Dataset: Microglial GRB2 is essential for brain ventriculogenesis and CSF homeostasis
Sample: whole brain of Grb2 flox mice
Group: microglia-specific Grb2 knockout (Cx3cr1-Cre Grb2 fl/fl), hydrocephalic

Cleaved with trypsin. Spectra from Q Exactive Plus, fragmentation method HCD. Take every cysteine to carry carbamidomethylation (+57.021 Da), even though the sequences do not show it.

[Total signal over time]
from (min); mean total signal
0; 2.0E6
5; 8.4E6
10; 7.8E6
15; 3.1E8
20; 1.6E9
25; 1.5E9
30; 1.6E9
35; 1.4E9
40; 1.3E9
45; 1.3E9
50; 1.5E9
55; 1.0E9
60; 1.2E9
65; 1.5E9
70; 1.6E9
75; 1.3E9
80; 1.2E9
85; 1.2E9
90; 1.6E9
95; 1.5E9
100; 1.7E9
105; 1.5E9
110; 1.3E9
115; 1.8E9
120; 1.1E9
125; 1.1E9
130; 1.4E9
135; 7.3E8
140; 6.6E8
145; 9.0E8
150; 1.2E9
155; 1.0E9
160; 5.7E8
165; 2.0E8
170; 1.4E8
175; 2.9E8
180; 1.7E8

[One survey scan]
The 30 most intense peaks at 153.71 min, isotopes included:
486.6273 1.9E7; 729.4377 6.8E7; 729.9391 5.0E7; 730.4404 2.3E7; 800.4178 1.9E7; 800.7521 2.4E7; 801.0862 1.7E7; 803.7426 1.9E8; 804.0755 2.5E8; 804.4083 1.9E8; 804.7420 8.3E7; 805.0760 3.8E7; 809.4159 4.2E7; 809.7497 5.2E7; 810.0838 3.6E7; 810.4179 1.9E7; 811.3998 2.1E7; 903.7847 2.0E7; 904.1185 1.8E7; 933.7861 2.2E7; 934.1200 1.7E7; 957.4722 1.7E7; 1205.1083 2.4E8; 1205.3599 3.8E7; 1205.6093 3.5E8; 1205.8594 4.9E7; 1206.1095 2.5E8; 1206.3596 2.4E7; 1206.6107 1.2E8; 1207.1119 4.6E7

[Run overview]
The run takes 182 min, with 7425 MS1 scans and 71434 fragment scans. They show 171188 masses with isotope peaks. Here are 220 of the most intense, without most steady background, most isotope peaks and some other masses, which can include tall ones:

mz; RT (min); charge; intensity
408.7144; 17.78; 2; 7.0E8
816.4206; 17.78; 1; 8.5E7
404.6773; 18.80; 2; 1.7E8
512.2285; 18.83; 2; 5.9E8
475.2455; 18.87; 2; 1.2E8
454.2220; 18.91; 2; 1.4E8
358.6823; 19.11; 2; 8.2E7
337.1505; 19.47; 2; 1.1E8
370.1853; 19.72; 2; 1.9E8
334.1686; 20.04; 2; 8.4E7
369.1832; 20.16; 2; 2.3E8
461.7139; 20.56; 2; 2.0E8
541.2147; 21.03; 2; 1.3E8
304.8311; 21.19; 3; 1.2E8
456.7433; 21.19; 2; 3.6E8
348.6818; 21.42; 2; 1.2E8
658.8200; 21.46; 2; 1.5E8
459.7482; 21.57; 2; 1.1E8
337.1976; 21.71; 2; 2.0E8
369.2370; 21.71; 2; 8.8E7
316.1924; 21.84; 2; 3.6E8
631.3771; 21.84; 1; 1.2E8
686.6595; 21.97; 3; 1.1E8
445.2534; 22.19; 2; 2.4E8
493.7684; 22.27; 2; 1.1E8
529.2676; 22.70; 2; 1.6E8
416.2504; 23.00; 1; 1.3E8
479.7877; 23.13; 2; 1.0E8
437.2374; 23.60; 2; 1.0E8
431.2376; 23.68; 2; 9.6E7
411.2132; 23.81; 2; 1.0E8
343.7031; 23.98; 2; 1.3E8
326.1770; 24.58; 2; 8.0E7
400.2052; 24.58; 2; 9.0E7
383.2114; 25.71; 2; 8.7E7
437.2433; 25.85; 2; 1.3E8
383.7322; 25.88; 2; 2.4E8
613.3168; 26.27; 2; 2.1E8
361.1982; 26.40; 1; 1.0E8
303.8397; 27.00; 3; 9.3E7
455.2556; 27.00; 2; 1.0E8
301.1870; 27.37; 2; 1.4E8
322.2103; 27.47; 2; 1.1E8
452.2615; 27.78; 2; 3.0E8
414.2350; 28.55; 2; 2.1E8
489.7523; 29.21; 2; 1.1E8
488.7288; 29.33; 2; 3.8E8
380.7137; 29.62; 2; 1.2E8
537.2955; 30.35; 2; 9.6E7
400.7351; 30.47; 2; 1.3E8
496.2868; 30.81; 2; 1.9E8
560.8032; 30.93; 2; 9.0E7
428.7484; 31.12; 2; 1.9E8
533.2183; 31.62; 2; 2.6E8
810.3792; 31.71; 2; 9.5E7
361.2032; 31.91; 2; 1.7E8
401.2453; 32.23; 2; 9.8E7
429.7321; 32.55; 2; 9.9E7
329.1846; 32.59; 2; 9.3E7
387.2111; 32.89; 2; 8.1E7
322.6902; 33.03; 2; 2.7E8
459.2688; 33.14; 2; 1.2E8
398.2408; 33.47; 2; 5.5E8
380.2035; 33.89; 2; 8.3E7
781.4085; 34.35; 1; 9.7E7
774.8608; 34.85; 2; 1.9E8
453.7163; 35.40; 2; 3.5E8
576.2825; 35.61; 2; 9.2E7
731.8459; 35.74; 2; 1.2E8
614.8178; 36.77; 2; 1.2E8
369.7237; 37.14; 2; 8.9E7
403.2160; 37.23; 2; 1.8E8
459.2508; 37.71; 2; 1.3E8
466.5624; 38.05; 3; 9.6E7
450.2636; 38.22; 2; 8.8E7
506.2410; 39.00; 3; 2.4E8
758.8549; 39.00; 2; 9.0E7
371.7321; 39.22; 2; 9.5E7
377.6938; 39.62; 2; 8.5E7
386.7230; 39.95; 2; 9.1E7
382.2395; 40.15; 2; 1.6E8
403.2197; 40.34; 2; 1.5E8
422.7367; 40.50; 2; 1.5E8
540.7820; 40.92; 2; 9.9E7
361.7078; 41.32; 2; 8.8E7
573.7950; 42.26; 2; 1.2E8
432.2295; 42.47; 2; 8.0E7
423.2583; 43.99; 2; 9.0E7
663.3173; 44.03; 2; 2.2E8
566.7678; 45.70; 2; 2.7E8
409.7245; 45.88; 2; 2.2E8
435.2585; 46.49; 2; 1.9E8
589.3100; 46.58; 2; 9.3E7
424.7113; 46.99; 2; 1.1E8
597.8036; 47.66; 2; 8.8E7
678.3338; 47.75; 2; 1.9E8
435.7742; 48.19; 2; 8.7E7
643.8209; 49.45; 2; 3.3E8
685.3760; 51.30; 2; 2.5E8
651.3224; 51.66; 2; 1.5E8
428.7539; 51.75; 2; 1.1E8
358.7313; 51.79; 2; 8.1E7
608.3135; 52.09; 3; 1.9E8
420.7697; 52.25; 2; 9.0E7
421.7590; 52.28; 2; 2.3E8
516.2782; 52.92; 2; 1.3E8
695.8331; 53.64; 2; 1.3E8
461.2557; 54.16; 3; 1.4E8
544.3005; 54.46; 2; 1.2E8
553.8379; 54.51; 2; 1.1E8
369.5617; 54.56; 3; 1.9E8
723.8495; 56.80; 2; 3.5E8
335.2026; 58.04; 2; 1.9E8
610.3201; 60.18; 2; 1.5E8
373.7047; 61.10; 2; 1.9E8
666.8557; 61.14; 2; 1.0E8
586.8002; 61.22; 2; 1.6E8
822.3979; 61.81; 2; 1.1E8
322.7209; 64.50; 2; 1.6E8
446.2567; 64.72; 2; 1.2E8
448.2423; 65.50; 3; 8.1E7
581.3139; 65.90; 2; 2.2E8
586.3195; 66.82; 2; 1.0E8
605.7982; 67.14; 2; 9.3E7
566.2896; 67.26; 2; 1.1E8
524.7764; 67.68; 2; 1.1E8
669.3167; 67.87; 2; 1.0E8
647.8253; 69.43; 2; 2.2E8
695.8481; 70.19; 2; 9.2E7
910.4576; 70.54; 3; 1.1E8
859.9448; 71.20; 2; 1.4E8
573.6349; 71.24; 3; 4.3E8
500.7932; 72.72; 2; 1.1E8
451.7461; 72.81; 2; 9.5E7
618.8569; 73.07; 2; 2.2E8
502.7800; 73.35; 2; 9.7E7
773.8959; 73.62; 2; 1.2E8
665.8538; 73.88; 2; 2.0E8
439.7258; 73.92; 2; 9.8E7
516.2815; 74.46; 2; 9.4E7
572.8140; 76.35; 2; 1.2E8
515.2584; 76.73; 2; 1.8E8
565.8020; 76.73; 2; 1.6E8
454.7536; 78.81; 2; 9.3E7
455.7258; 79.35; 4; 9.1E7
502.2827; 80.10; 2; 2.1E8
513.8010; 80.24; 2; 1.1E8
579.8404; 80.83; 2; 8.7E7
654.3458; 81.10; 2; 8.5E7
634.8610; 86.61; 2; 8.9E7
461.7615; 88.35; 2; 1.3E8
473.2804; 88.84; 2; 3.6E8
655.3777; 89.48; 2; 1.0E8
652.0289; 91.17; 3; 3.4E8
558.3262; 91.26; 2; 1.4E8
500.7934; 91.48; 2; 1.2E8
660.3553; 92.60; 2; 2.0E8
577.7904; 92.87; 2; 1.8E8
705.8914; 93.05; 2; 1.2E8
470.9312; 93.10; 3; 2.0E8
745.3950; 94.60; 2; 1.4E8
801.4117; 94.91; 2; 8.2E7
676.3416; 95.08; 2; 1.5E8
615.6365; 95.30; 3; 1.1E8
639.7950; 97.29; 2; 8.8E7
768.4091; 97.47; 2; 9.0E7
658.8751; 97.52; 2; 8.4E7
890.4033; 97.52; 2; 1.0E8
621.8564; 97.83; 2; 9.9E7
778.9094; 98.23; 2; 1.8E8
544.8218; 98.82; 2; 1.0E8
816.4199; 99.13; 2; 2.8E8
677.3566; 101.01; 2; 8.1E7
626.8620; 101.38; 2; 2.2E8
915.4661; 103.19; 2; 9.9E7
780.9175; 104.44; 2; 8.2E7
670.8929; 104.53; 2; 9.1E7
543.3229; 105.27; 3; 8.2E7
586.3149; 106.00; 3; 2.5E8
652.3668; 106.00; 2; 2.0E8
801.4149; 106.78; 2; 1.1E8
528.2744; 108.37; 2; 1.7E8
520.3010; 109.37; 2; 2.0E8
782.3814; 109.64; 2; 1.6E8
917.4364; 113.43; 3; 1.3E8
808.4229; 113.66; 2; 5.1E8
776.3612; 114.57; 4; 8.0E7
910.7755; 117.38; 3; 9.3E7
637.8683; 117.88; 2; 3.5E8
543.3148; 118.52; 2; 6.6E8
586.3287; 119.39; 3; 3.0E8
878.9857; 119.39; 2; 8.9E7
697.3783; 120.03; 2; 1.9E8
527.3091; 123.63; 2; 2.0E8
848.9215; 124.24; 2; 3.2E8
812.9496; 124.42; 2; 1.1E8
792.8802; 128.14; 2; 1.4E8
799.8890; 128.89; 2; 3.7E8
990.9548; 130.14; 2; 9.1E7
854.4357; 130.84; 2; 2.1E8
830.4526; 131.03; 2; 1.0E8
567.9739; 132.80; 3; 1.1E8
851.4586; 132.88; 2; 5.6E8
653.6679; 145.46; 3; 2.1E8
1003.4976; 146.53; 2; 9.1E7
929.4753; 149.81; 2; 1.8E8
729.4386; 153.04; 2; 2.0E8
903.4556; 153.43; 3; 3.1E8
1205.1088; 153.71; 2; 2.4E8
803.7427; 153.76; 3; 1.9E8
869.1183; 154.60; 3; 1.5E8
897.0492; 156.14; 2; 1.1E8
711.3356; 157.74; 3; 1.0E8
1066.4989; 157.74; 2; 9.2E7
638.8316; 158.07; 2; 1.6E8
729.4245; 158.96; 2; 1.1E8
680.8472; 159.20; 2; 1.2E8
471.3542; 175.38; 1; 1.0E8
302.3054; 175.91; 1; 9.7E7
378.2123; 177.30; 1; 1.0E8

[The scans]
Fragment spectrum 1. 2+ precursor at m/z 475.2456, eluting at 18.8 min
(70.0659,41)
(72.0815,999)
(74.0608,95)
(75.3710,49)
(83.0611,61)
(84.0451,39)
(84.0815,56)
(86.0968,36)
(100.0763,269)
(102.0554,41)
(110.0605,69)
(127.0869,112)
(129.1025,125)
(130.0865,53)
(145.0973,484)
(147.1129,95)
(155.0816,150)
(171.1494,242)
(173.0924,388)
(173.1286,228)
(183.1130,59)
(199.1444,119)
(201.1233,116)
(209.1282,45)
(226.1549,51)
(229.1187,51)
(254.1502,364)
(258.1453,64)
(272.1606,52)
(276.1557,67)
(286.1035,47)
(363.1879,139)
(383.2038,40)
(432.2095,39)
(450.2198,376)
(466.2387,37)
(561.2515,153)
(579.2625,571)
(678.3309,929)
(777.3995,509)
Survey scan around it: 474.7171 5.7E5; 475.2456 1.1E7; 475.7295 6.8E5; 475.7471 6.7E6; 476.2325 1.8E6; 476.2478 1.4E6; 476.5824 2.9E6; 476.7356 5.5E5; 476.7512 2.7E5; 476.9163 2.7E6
Interpreted peaks: {"y1": 147.1129, "y2": 276.1557, "y3": 363.1879, "y4": 450.2198, "y5": 579.2625, "y6": 678.3309, "y7": 777.3995, "b2": 173.0924, "b3": 272.1606, "y1-18": 129.1025, "y1-17": 130.0865, "y2-18": 258.1453, "y4-18": 432.2095, "y5-18": 561.2515, "b2-18": 155.0816, "b3-18": 254.1502, "a2": 145.0973, "prec-18^2": 466.2387, "int. VV-28": 171.1494, "int. TV-28": 173.1286, "int. TV-18": 183.1130, "int. VV": 199.1444, "int. TV": 201.1233, "int. VE": 229.1187, "Imm-V": 72.0815, "Imm-T": 74.0608, "Imm-E-18": 84.0451, "Imm-K-17": 84.0815, "Imm-E": 102.0554}
Best candidate: ATVVESSEK
Estimated confidence: 0.99

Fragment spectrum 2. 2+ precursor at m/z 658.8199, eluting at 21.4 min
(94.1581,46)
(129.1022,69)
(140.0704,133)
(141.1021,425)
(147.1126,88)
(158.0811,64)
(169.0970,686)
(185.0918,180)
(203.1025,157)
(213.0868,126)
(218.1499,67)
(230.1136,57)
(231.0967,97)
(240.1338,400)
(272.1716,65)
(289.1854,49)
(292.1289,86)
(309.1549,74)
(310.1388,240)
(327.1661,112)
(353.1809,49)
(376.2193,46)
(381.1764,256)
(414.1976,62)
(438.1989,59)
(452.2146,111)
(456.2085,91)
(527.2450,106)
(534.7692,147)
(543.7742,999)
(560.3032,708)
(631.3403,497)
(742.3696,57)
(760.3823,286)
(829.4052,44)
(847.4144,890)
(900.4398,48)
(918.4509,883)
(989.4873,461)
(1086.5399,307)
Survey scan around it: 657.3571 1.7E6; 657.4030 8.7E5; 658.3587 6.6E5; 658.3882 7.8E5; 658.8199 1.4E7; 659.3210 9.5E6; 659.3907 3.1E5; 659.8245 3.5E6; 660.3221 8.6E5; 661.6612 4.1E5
Interpreted peaks: {"y1": 147.1126, "y2": 218.1499, "y3": 289.1854, "y4": 376.2193, "y6": 560.3032, "y7": 631.3403, "y8": 760.3823, "y9": 847.4144, "y10": 918.4509, "y11": 989.4873, "y12": 1086.5399, "y12^2": 543.7742, "b2": 231.0967, "y1-18": 129.1022, "y8-18": 742.3696, "y9-18": 829.4052, "y10-18": 900.4398, "y12-18^2": 534.7692, "b2-18": 213.0868, "b3-18": 310.1388, "b4-18": 381.1764, "b5-18": 452.2146, "a2": 203.1025, "int. PA-28": 141.1021, "int. PA": 169.0970, "int. PS": 185.0918, "int. AAS": 230.1136, "int. PAA": 240.1338, "int. PAAS": 327.1661, "int. PSSAA": 414.1976, "int. PAASE": 456.2085, "int. PAASEA": 527.2450}
Best candidate: ETPAASEAPSSAAK
Estimated confidence: 0.99

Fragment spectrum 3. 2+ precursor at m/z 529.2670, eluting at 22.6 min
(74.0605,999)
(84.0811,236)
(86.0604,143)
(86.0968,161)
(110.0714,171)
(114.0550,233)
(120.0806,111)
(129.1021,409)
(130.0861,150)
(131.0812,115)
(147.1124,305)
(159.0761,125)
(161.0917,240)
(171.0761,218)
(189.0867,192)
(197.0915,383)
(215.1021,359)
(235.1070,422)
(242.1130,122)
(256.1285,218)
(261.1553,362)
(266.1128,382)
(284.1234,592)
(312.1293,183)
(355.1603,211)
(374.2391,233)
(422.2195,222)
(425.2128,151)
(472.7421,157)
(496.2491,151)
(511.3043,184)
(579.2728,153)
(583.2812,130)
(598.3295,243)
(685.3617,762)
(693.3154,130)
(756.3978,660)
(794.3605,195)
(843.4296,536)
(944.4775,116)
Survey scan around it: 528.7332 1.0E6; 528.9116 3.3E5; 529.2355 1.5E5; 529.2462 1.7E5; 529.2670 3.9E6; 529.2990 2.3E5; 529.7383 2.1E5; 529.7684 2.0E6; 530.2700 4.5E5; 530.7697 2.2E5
Interpreted peaks: {"y1": 147.1124, "y2": 261.1553, "y3": 374.2391, "y5": 598.3295, "y6": 685.3617, "y7": 756.3978, "y8": 843.4296, "y8^2": 422.2195, "y9": 944.4775, "y9^2": 472.7421, "b1": 114.0550, "b2": 215.1021, "y1-18": 129.1021, "y1-17": 130.0861, "b2-18": 197.0915, "b3-18": 284.1234, "b4-18": 355.1603, "a1": 86.0604, "int. SA-28": 131.0812, "int. SA": 159.0761, "int. TS-28": 161.0917, "int. TS-18": 171.0761, "int. TS": 189.0867, "int. SSH": 312.1293, "int. SSHL": 425.2128, "Imm-T": 74.0605, "Imm-K-17": 84.0811, "Imm-L/I": 86.0968, "Imm-H": 110.0714}
Best candidate: [Acetyl]-ATSASSHLNK
Estimated confidence: 0.99

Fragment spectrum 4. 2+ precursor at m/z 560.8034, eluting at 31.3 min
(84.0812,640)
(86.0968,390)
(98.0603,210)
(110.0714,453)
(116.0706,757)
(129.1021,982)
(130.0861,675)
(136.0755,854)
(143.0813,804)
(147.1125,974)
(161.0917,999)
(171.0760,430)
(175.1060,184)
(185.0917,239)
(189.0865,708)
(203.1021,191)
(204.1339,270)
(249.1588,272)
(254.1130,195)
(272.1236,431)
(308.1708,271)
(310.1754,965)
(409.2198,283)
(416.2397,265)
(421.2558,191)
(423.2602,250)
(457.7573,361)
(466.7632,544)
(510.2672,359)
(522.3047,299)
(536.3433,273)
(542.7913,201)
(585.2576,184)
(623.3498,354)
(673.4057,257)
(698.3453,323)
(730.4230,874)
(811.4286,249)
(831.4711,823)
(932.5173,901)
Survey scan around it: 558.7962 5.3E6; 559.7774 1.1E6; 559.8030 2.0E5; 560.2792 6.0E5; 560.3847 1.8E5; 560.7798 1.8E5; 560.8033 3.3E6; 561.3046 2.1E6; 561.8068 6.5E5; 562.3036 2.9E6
Interpreted peaks: {"y1": 147.1125, "y2": 310.1754, "y3": 423.2602, "y4": 536.3433, "y5": 673.4057, "y6": 730.4230, "y7": 831.4711, "y7^2": 416.2397, "y8": 932.5173, "y8^2": 466.7632, "b2": 189.0865, "b6": 585.2576, "b7": 698.3453, "b8": 811.4286, "y1-18": 129.1021, "y1-17": 130.0861, "y8-18^2": 457.7573, "b2-18": 171.0760, "b3-18": 272.1236, "a2": 161.0917, "int. TT-28": 175.1060, "int. TT-18": 185.0917, "int. TT": 203.1021, "int. GHL": 308.1708, "int. TGHL": 409.2198, "int. GHLI": 421.2558, "Imm-K-17": 84.0812, "Imm-L/I": 86.0968, "Imm-H": 110.0714, "Imm-Y": 136.0755}
Best candidate: STTTGHLIYK
Estimated confidence: 0.99

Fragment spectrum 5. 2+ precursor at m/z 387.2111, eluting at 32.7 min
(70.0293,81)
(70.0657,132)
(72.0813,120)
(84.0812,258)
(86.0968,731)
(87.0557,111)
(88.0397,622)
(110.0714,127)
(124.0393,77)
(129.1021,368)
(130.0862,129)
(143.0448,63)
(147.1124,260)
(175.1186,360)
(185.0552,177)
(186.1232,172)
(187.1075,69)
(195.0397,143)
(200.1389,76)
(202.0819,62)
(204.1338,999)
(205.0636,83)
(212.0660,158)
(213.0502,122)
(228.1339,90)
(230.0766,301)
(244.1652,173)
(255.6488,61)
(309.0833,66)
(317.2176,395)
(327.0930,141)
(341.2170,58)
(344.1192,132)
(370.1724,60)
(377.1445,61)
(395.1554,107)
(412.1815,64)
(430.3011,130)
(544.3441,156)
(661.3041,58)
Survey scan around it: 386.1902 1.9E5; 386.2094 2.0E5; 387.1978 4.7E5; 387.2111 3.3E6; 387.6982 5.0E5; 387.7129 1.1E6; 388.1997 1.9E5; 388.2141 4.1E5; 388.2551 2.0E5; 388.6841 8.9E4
Interpreted peaks: {"y1": 147.1124, "y2": 204.1338, "y3": 317.2176, "y4": 430.3011, "y5": 544.3441, "b2": 230.0766, "b3": 344.1192, "y1-18": 129.1021, "y1-17": 130.0862, "y2-18": 186.1232, "y2-17": 187.1075, "b2-18": 212.0660, "b2-17": 213.0502, "b3-17": 327.0930, "a1": 88.0397, "a2": 202.0819, "int. NL-28": 200.1389, "int. NL": 228.1339, "int. NLL": 341.2170, "Imm-K-17": 84.0812, "Imm-L/I": 86.0968, "Imm-N": 87.0557}
Best candidate: DNNLLGK
Estimated confidence: 0.99

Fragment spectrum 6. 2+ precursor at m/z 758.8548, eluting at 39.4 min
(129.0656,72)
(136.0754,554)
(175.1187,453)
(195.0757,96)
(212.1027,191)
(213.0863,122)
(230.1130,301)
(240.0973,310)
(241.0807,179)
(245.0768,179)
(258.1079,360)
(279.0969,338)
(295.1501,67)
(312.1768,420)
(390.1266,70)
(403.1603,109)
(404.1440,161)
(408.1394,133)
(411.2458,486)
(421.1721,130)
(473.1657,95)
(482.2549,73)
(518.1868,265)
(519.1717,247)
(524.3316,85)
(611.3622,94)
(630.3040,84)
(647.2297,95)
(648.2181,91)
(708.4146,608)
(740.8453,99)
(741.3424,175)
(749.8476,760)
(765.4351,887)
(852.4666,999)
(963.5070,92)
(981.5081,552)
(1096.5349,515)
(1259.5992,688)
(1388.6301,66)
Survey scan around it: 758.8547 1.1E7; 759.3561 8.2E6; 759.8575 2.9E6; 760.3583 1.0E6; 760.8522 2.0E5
Interpreted peaks: {"y1": 175.1187, "y2": 312.1768, "y3": 411.2458, "y4": 524.3316, "y5": 611.3622, "y6": 708.4146, "y7": 765.4351, "y8": 852.4666, "y9": 981.5081, "y10": 1096.5349, "y11": 1259.5992, "y11^2": 630.3040, "y12": 1388.6301, "b2": 258.1079, "b3": 421.1721, "y2-17": 295.1501, "y9-18": 963.5070, "y9-18^2": 482.2549, "b2-18": 240.0973, "b2-17": 241.0807, "b3-18": 403.1603, "b3-17": 404.1440, "b4-18": 518.1868, "b4-17": 519.1717, "b5-18": 647.2297, "b5-17": 648.2181, "a2": 230.1130, "prec-18^2": 749.8476, "int. DE": 245.0768, "int. YD": 279.0969, "int. EYD-18": 390.1266, "int. EYD": 408.1394, "Imm-Y": 136.0754}
Best candidate: QEYDESGPSIVHR
Estimated confidence: 0.99

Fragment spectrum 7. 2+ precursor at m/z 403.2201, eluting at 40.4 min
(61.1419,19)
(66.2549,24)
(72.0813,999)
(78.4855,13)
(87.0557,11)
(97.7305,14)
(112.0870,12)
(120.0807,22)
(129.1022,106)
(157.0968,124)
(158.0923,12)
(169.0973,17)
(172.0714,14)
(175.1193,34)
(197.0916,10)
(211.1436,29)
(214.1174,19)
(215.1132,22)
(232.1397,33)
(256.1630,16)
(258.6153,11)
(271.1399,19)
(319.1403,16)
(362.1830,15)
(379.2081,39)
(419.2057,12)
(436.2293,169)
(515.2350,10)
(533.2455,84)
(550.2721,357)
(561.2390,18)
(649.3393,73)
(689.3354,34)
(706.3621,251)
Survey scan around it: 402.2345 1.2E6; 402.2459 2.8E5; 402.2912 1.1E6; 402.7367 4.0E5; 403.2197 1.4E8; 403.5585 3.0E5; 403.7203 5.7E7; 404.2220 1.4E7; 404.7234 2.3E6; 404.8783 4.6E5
Interpreted peaks: {"y1": 175.1193, "y2": 232.1397, "y3": 379.2081, "y4": 436.2293, "y5": 550.2721, "y6": 649.3393, "y7": 706.3621, "b2": 157.0968, "b3": 256.1630, "y1-17": 158.0923, "y2-17": 215.1132, "y3-17": 362.1830, "y4-17": 419.2057, "y5-17": 533.2455, "y7-17": 689.3354, "a2": 129.1022, "int. NG": 172.0714, "int. VN": 214.1174, "int. GVN": 271.1399, "int. NGF": 319.1403, "Imm-V": 72.0813, "Imm-N": 87.0557, "Imm-R-17": 112.0870, "Imm-F": 120.0807}
Best candidate: VGVNGFGR
Estimated confidence: 0.99

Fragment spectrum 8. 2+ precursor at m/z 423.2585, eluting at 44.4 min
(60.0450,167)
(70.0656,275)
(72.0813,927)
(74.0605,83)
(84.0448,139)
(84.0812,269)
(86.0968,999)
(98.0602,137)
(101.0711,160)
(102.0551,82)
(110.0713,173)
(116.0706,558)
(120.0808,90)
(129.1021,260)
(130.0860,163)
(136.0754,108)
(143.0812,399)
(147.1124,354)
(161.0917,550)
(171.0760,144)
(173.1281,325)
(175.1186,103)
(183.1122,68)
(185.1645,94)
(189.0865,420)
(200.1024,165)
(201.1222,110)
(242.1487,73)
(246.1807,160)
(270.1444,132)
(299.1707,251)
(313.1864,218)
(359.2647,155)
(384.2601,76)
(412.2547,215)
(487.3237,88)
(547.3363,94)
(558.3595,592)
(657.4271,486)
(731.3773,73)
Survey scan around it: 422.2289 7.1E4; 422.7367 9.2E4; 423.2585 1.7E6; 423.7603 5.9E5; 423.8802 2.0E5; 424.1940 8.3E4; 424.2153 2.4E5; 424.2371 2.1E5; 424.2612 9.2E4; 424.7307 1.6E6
Interpreted peaks: {"y1": 147.1124, "y2": 246.1807, "y3": 359.2647, "y4": 487.3237, "y5": 558.3595, "y6": 657.4271, "b2": 189.0865, "y1-18": 129.1021, "y1-17": 130.0860, "b2-18": 171.0760, "b3-18": 270.1444, "a1": 60.0450, "a2": 161.0917, "int. TV-28": 173.1281, "int. TV-18": 183.1122, "int. AQ": 200.1024, "int. TV": 201.1222, "int. QL": 242.1487, "int. VAQ": 299.1707, "int. AQL": 313.1864, "int. VAQL": 412.2547, "Imm-V": 72.0813, "Imm-T": 74.0605, "Imm-Q-17": 84.0448, "Imm-K-17": 84.0812, "Imm-L/I": 86.0968, "Imm-Q": 101.0711}
Best candidate: STVAQLVK
Estimated confidence: 0.99

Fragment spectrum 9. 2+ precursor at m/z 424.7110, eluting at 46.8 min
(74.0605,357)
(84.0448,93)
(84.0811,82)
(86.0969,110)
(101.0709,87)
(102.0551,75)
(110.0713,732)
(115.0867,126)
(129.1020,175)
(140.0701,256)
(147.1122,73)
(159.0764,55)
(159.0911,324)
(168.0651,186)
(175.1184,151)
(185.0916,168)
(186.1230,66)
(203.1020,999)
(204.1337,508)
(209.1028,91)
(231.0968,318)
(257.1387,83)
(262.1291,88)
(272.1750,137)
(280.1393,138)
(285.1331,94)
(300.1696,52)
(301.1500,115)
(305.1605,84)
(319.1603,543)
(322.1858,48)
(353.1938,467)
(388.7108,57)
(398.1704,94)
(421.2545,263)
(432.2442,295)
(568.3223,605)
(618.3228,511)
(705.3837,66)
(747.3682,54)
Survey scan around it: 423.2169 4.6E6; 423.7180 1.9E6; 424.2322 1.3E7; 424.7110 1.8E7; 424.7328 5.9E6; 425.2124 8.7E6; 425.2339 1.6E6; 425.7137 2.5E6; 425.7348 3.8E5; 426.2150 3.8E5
Interpreted peaks: {"y1": 147.1122, "y2": 204.1337, "y3": 319.1603, "y4": 432.2442, "y5": 618.3228, "y6": 747.3682, "b2": 231.0968, "y1-18": 129.1020, "y2-18": 186.1230, "y3-18": 301.1500, "a1": 74.0605, "a2": 203.1020, "int. WL-28": 272.1750, "int. WL": 300.1696, "Imm-E-18": 84.0448, "Imm-K-17": 84.0811, "Imm-L/I": 86.0969, "Imm-E": 102.0551, "Imm-W": 159.0911}
Best candidate: TEWLDGK
Estimated confidence: 0.99
Probably mixed in: AAHFVFR, charge 2, m/z 424.23; its peaks: y1 175.1184, b3 280.1393, y2 322.1858, y3 421.2545, y4 568.3223, y5 705.3837

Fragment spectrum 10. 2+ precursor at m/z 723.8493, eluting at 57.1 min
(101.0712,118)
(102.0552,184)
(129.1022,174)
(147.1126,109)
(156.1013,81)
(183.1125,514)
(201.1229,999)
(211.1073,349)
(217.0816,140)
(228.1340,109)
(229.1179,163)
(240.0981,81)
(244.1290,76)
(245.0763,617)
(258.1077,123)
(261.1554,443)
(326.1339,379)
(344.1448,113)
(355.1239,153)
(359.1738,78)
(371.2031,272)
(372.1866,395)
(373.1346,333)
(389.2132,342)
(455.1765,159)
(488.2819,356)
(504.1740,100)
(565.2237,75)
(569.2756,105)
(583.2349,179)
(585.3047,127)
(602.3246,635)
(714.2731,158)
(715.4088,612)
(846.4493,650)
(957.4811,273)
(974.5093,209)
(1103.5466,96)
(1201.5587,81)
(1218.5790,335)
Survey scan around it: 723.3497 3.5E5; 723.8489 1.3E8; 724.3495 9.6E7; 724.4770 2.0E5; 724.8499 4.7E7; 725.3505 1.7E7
Interpreted peaks: {"y1": 147.1126, "y2": 261.1554, "y3": 389.2132, "y4": 488.2819, "y5": 602.3246, "y6": 715.4088, "y7": 846.4493, "y8": 974.5093, "y9": 1103.5466, "y10": 1218.5790, "b2": 229.1179, "b3": 344.1448, "y1-18": 129.1022, "y2-17": 244.1290, "y3-18": 371.2031, "y3-17": 372.1866, "y8-17": 957.4811, "y10-17": 1201.5587, "b2-18": 211.1073, "b3-18": 326.1339, "b4-18": 455.1765, "b5-18": 583.2349, "b6-18": 714.2731, "a1": 102.0552, "a2": 201.1229, "int. DE-28": 217.0816, "int. LN": 228.1340, "int. EQ-18": 240.0981, "int. DE": 245.0763, "int. EQ": 258.1077, "int. DEQ-18": 355.1239, "int. MLN": 359.1738, "int. DEQ": 373.1346, "int. DEQM": 504.1740, "Imm-Q": 101.0712}
Best candidate: EVDEQMLNVQNK
Estimated confidence: 0.99

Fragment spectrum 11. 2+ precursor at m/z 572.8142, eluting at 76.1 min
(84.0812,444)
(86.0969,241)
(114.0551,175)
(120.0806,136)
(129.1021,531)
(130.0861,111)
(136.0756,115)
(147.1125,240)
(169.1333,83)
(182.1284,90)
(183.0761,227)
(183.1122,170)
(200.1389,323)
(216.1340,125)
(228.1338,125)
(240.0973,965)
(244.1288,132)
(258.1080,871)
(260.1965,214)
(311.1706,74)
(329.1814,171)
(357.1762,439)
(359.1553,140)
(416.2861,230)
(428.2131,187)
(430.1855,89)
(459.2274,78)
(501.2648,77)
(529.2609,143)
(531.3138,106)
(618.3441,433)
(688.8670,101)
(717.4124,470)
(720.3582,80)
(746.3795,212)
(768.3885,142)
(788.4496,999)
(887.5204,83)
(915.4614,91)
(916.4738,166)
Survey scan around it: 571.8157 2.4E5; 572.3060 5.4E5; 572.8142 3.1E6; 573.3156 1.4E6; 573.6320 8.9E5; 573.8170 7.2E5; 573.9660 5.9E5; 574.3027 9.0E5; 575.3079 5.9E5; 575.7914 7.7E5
Interpreted peaks: {"y1": 147.1125, "y2": 260.1965, "y4": 416.2861, "y5": 531.3138, "y6": 618.3441, "y7": 717.4124, "y8": 788.4496, "y9": 887.5204, "b1": 114.0551, "b3": 258.1080, "b4": 357.1762, "b5": 428.2131, "y1-18": 129.1021, "y1-17": 130.0861, "b2-18": 183.0761, "b3-18": 240.0973, "a4": 329.1814, "int. GVA": 228.1338, "int. SGV": 244.1288, "int. VSDG": 359.1553, "Imm-K-17": 84.0812, "Imm-L/I": 86.0969}
Best candidate: [Acetyl]-ASGVAVSDGVIK
Estimated confidence: 0.99

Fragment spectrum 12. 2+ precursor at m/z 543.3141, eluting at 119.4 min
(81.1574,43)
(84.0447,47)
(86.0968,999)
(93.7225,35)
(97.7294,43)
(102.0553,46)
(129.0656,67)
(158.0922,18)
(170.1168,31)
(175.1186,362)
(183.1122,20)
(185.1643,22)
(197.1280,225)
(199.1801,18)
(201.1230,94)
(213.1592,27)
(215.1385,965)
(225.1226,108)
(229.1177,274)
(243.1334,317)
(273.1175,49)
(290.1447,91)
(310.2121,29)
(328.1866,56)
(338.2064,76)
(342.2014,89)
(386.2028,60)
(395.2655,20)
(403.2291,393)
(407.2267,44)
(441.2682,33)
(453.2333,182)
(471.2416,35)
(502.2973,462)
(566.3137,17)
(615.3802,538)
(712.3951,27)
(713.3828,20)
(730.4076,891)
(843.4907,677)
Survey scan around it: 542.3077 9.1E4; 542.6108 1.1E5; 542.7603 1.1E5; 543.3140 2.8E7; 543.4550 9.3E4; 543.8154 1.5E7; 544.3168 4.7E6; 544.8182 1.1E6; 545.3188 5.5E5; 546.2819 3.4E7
Interpreted peaks: {"y1": 175.1186, "y2": 290.1447, "y3": 403.2291, "y4": 502.2973, "y5": 615.3802, "y6": 730.4076, "y7": 843.4907, "b2": 243.1334, "b4": 471.2416, "y1-17": 158.0922, "y2-17": 273.1175, "y3-17": 386.2028, "y6-18": 712.3951, "y6-17": 713.3828, "b2-18": 225.1226, "b3-18": 338.2064, "b4-18": 453.2333, "b5-18": 566.3137, "a1": 102.0553, "a2": 215.1385, "int. LV-28": 185.1643, "int. ID-28": 201.1230, "int. LV": 213.1592, "int. ID": 229.1177, "int. DLV": 328.1866, "int. IID": 342.2014, "int. IDLV": 441.2682, "Imm-E-18": 84.0447, "Imm-L/I": 86.0968}
Best candidate: EIIDLVLDR
Estimated confidence: 0.99

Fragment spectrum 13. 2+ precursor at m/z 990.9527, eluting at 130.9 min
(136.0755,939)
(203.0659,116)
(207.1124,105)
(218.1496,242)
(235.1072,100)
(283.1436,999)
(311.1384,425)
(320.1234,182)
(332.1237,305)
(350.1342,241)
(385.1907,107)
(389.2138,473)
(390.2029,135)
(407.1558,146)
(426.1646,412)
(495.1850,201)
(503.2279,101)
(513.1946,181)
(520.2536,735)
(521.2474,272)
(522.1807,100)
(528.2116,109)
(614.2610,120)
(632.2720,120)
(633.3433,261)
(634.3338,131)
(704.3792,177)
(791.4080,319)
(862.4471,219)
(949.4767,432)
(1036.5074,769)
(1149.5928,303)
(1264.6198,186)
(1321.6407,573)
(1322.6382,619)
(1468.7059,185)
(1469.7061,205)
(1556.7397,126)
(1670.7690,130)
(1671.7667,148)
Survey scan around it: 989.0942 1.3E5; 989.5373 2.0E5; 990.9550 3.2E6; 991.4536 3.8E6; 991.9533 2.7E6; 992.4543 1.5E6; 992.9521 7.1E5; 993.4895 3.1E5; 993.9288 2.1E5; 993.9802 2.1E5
Interpreted peaks: {"y2": 218.1496, "y4": 389.2138, "y5": 520.2536, "y6": 633.3433, "y7": 704.3792, "y8": 791.4080, "y9": 862.4471, "y10": 949.4767, "y11": 1036.5074, "y12": 1149.5928, "y13": 1264.6198, "y14": 1321.6407, "y15": 1468.7059, "y17": 1670.7690, "b2": 311.1384, "b3": 426.1646, "b4": 513.1946, "y5-17": 503.2279, "b4-18": 495.1850, "a2": 283.1436, "int. DS": 203.0659, "int. SF-28": 207.1124, "int. SF": 235.1072, "int. FGD": 320.1234, "int. FDS-18": 332.1237, "int. FDS": 350.1342, "int. DSFG": 407.1558, "Imm-Y": 136.0755, "y14 isotope": 1322.6382, "y15 isotope": 1469.7061, "y17 isotope": 1671.7667}
Best candidate: YFDSFGDLSSASAIMGNAK
Estimated confidence: 0.99

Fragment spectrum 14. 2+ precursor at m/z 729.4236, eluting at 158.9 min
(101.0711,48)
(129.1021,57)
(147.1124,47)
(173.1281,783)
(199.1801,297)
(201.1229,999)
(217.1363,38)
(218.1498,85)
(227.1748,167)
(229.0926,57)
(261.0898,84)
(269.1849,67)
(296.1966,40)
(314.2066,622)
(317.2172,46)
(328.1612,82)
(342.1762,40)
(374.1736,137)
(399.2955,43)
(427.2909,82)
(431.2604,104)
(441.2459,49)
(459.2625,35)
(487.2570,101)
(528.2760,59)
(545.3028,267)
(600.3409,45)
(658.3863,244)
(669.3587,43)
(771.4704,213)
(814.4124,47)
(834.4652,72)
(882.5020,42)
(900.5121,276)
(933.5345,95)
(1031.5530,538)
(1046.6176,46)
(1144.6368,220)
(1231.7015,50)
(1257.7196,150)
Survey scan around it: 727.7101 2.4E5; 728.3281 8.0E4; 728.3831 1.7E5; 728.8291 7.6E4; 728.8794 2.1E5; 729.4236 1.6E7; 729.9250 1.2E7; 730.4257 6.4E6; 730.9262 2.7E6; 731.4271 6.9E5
Interpreted peaks: {"y1": 147.1124, "y2": 218.1498, "y3": 317.2172, "y4": 431.2604, "y5": 545.3028, "y6": 658.3863, "y7": 771.4704, "y8": 900.5121, "y9": 1031.5530, "y10": 1144.6368, "y11": 1257.7196, "b2": 201.1229, "b3": 314.2066, "b4": 427.2909, "y1-18": 129.1021, "y5-17": 528.2760, "y8-18": 882.5020, "b3-18": 296.1966, "b6-18": 669.3587, "a2": 173.1281, "a4": 399.2955, "int. NN": 229.0926, "int. ME": 261.0898, "int. NNV": 328.1612, "int. INN": 342.1762, "int. IME": 374.1736, "int. INNV": 441.2459, "int. LIME": 487.2570}
Best candidate: TVLIMELINNVAK
Estimated confidence: 0.99
Probably mixed in: LIGQIVSSITASLR, charge 2, m/z 729.44; its peaks: b2 227.1748, y8 834.4652, y9 933.5345, y10 1046.6176, y12 1231.7015

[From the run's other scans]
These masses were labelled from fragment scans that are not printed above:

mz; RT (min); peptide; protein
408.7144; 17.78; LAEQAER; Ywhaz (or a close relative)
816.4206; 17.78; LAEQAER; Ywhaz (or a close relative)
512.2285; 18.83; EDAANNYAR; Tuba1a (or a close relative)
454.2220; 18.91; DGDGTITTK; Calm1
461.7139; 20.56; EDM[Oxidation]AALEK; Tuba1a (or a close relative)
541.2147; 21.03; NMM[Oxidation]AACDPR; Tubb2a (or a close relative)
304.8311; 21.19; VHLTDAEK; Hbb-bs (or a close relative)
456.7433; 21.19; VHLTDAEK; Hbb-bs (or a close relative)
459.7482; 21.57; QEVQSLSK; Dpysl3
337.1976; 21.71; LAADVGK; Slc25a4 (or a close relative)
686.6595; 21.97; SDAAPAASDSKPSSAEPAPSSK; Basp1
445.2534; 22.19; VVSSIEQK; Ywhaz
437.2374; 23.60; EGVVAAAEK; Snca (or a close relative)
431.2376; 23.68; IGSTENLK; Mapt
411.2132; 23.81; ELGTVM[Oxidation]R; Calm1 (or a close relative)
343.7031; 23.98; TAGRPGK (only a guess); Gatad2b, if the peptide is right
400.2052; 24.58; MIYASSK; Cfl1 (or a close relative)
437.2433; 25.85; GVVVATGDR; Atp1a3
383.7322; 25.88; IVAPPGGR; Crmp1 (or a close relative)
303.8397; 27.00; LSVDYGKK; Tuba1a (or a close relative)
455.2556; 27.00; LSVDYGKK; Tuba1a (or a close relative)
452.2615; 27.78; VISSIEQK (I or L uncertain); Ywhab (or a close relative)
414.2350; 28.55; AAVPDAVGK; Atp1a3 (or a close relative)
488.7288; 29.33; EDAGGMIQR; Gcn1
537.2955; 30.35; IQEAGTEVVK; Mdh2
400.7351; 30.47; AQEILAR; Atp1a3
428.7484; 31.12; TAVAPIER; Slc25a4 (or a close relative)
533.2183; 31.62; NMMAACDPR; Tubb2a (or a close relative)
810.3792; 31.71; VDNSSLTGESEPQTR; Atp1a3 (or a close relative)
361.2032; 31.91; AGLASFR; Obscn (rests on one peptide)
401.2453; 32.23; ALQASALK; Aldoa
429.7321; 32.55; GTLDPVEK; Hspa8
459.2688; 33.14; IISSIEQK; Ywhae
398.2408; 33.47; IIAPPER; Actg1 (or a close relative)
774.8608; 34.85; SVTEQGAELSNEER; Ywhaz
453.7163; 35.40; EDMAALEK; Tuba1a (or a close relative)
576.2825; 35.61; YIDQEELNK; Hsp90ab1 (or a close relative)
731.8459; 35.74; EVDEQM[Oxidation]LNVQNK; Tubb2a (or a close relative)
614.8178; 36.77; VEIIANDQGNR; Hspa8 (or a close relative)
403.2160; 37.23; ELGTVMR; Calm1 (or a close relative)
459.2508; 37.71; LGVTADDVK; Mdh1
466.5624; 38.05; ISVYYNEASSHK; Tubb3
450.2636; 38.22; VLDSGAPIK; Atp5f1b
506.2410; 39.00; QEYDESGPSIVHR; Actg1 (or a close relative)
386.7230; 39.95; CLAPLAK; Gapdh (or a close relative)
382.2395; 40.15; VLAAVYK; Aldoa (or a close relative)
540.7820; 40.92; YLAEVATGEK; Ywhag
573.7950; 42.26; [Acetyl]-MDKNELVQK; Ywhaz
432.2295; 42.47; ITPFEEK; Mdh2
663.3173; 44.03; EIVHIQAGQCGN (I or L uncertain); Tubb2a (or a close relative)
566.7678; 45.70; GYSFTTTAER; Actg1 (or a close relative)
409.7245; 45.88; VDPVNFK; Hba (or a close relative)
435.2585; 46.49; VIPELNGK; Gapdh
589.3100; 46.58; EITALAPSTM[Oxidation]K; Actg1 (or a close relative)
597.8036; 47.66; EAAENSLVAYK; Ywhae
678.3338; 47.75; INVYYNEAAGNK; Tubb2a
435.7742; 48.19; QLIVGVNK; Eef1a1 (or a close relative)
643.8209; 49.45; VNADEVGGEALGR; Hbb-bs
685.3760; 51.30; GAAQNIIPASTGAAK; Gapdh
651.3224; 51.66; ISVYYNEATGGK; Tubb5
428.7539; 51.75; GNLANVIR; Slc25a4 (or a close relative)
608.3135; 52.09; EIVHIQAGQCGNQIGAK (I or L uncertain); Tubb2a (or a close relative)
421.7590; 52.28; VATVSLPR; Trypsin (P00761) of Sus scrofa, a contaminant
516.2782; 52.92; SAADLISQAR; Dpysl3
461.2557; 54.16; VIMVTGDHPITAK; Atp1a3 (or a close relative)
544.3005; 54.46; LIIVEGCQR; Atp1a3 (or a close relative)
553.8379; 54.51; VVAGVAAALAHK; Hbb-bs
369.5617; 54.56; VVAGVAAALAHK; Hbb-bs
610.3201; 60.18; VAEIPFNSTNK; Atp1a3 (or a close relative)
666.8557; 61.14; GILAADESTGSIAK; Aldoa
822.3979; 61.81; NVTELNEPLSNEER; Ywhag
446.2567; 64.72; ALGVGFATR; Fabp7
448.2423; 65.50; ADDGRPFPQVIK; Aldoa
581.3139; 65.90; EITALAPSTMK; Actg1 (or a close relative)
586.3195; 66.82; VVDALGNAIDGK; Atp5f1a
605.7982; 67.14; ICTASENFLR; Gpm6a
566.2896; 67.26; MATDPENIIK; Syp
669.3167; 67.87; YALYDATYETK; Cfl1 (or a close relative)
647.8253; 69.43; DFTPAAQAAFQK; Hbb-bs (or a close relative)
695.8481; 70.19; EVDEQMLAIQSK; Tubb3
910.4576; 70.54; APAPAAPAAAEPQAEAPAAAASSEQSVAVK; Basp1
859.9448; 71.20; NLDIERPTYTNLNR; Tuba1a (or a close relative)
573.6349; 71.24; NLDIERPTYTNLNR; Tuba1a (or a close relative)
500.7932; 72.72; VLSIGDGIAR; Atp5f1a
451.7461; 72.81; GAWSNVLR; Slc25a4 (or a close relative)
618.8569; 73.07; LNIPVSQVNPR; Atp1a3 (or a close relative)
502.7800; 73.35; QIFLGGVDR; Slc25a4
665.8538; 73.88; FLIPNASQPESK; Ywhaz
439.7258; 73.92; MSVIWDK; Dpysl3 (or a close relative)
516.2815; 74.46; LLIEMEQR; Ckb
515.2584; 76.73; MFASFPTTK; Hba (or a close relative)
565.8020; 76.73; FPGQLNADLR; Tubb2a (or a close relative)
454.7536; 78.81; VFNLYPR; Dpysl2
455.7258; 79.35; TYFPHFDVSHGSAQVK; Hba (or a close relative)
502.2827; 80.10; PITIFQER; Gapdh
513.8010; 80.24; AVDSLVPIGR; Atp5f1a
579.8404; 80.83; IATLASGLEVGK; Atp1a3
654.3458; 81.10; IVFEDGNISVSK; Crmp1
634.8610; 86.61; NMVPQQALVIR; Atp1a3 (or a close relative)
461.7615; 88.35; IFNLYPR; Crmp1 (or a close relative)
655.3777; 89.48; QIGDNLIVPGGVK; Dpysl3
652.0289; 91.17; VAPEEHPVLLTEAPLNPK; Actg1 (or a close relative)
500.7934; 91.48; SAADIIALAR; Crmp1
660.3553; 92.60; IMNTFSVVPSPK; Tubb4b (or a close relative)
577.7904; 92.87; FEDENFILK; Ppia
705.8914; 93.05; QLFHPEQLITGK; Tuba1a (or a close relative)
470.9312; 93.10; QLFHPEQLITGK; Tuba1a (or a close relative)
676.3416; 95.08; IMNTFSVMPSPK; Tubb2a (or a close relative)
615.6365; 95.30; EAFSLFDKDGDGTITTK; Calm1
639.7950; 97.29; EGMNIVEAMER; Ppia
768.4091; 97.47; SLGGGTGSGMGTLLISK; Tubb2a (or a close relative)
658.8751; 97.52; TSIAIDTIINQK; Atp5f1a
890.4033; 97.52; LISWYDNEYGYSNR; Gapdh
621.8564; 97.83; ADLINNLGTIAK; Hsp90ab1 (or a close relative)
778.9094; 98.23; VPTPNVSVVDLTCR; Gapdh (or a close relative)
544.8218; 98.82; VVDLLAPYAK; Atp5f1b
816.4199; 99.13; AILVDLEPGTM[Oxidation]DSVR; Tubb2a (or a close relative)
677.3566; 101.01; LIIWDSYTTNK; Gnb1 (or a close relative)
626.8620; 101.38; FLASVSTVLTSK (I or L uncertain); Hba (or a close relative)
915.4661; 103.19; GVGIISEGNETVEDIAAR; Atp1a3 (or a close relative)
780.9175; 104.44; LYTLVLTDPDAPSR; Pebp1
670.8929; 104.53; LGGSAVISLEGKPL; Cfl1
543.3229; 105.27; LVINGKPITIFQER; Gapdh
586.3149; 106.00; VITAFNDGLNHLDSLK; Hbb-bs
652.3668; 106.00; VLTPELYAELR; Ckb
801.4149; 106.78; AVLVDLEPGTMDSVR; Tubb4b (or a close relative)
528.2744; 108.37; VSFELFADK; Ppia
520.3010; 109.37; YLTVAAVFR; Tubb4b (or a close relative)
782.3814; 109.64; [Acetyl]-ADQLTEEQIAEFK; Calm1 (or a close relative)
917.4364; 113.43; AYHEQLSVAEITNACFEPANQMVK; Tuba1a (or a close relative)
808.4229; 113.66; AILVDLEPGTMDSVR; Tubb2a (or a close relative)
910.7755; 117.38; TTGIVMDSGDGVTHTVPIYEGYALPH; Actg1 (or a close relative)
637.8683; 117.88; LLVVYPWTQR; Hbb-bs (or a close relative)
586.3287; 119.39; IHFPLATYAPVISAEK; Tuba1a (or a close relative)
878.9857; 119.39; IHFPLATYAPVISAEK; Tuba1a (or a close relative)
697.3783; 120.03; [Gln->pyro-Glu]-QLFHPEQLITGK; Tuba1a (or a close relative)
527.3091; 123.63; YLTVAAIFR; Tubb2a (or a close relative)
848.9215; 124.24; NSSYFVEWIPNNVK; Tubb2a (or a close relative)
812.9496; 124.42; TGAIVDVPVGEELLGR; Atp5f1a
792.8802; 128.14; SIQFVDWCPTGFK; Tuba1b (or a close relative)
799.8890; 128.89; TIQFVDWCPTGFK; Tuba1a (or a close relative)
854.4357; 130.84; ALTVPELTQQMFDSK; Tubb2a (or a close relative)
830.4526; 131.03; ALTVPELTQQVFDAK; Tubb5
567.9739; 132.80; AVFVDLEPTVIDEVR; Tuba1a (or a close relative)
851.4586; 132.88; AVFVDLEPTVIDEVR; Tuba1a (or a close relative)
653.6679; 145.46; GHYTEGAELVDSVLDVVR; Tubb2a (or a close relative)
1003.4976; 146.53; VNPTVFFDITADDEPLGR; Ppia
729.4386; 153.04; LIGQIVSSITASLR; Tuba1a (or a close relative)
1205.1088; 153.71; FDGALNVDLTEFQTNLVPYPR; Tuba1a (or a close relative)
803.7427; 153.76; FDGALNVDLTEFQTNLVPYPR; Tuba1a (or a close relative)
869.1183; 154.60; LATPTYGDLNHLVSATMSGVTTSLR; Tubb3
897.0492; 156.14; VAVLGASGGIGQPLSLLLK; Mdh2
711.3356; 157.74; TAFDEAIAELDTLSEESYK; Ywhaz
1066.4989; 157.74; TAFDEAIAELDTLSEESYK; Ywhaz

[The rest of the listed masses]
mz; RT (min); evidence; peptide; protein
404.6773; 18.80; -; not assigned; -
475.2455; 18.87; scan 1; ATVVESSEK; Ywhag
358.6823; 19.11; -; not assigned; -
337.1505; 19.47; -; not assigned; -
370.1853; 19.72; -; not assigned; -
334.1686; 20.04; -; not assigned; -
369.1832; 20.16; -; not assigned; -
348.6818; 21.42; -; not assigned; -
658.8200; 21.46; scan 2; ETPAASEAPSSAAK; Basp1
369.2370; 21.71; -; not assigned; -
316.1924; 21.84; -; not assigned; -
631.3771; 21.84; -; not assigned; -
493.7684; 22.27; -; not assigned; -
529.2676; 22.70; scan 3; [Acetyl]-ATSASSHLNK; Glul
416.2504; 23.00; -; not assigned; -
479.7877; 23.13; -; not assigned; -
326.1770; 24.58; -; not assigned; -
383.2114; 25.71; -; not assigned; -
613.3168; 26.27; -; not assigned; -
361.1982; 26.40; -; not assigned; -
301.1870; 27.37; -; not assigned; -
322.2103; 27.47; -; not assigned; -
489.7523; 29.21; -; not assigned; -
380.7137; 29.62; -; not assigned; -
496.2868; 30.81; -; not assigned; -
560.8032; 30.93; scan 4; STTTGHLIYK; Eef1a1 (or a close relative)
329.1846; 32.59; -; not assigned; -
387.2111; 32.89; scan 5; DNNLLGK; Hspa8 (or a close relative)
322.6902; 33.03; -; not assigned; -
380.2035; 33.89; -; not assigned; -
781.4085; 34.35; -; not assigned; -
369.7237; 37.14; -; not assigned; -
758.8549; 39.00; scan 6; QEYDESGPSIVHR; Actg1 (or a close relative)
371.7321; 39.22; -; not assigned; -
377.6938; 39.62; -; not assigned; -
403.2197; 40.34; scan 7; VGVNGFGR; Gapdh
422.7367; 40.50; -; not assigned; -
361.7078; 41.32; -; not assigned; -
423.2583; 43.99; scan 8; STVAQLVK; Atp5f1a
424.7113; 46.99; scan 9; TEWLDGK; Ppia
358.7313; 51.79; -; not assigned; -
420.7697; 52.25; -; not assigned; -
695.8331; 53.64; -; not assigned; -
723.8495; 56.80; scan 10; EVDEQMLNVQNK; Tubb2a (or a close relative)
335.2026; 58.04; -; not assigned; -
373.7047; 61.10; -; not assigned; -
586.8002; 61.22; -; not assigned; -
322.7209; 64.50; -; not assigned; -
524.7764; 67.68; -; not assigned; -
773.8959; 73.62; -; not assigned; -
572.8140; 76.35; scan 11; [Acetyl]-ASGVAVSDGVIK; Cfl1
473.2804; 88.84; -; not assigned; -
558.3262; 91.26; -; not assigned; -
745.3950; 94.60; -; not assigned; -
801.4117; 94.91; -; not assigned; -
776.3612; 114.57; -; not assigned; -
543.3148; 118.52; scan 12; EIIDLVLDR; Tuba1a (or a close relative)
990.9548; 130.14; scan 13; YFDSFGDLSSASAIMGNAK; Hbb-bs
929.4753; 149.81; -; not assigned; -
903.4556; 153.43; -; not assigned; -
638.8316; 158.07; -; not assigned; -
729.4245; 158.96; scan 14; TVLIMELINNVAK; Atp5f1b
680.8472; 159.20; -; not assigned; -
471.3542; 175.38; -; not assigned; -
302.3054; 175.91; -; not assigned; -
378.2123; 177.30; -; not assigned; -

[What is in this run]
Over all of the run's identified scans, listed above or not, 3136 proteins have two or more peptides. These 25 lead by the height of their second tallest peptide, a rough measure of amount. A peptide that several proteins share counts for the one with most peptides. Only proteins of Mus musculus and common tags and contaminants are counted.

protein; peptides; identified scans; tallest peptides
Tubulin alpha-1A chain (Tuba1a, P68369) (or a close relative); 72; 756; 6.6E8 5.9E8 5.6E8
Tubulin beta-2A chain (Tubb2a, Q7TMM9); 76; 829; 5.1E8 4.1E8 3.5E8
Beta-globin (Hbb-bs, A8DUK4); 23; 214; 3.6E8 3.5E8 3.3E8
Actin, cytoplasmic 2 (Actg1, P63260); 41; 298; 5.5E8 3.4E8 2.7E8
Glyceraldehyde-3-phosphate dehydrogenase (Gapdh, P16858); 37; 230; 2.8E8 2.5E8 2.1E8
14-3-3 protein zeta/delta (Ywhaz, P63101); 26; 119; 7.0E8 2.4E8 2.4E8
Hemoglobin subunit alpha (Hba, P01942); 18; 151; 2.2E8 2.2E8 1.8E8
Sodium/potassium-transporting ATPase subunit alpha-3 (Atp1a3, Q6PIC6); 68; 300; 2.2E8 2.1E8 1.5E8
Tubulin beta-4B chain (Tubb4b, P68372); 14; 102; 2.0E8 2.0E8 1.1E8
ADP/ATP translocase 1 (Slc25a4, P48962); 31; 100; 2.0E8 1.9E8 1.1E8
Dihydropyrimidinase-related protein 1 (Crmp1, P97427); 46; 196; 2.4E8 1.8E8 1.4E8
Peptidyl-prolyl cis-trans isomerase A (Ppia, P17742); 17; 92; 1.8E8 1.7E8 1.1E8
Calmodulin-1 (Calm1, P0DP26); 14; 53; 1.8E8 1.6E8 1.4E8
Elongation factor 1-alpha 1 (Eef1a1, P10126); 29; 110; 1.6E8 1.5E8 1.1E8
Heat shock cognate 71 kDa protein (Hspa8, P63017); 50; 158; 1.5E8 1.4E8 1.2E8
Tubulin beta-3 chain (Tubb3, Q9ERD7); 21; 114; 1.5E8 1.2E8 9.6E7
Dihydropyrimidinase-related protein 3 (Dpysl3, Q62188); 35; 180; 1.3E8 1.1E8 1.0E8
ATP synthase F(1) complex subunit alpha, mitochondrial (Atp5f1a, Q03265); 50; 178; 1.1E8 1.1E8 1.1E8
Brain acid soluble protein 1 (Basp1, Q91XV3); 25; 72; 1.5E8 1.1E8 1.1E8
14-3-3 protein gamma (Ywhag, P61982); 14; 46; 1.2E8 1.1E8 9.9E7
ATP synthase F(1) complex catalytic subunit beta, mitochondrial (Atp5f1b, P56480); 33; 196; 1.1E8 1.0E8 1.0E8
Dihydropyrimidinase-related protein 2 (Dpysl2, O08553); 31; 143; 1.9E8 1.0E8 9.3E7
Fructose-bisphosphate aldolase A (Aldoa, P05064); 38; 98; 1.6E8 1.0E8 9.8E7
Cofilin-1 (Cfl1, P18760); 18; 60; 1.2E8 1.0E8 9.1E7
Malate dehydrogenase, cytoplasmic (Mdh1, P14152); 22; 55; 1.3E8 1.0E8 9.7E7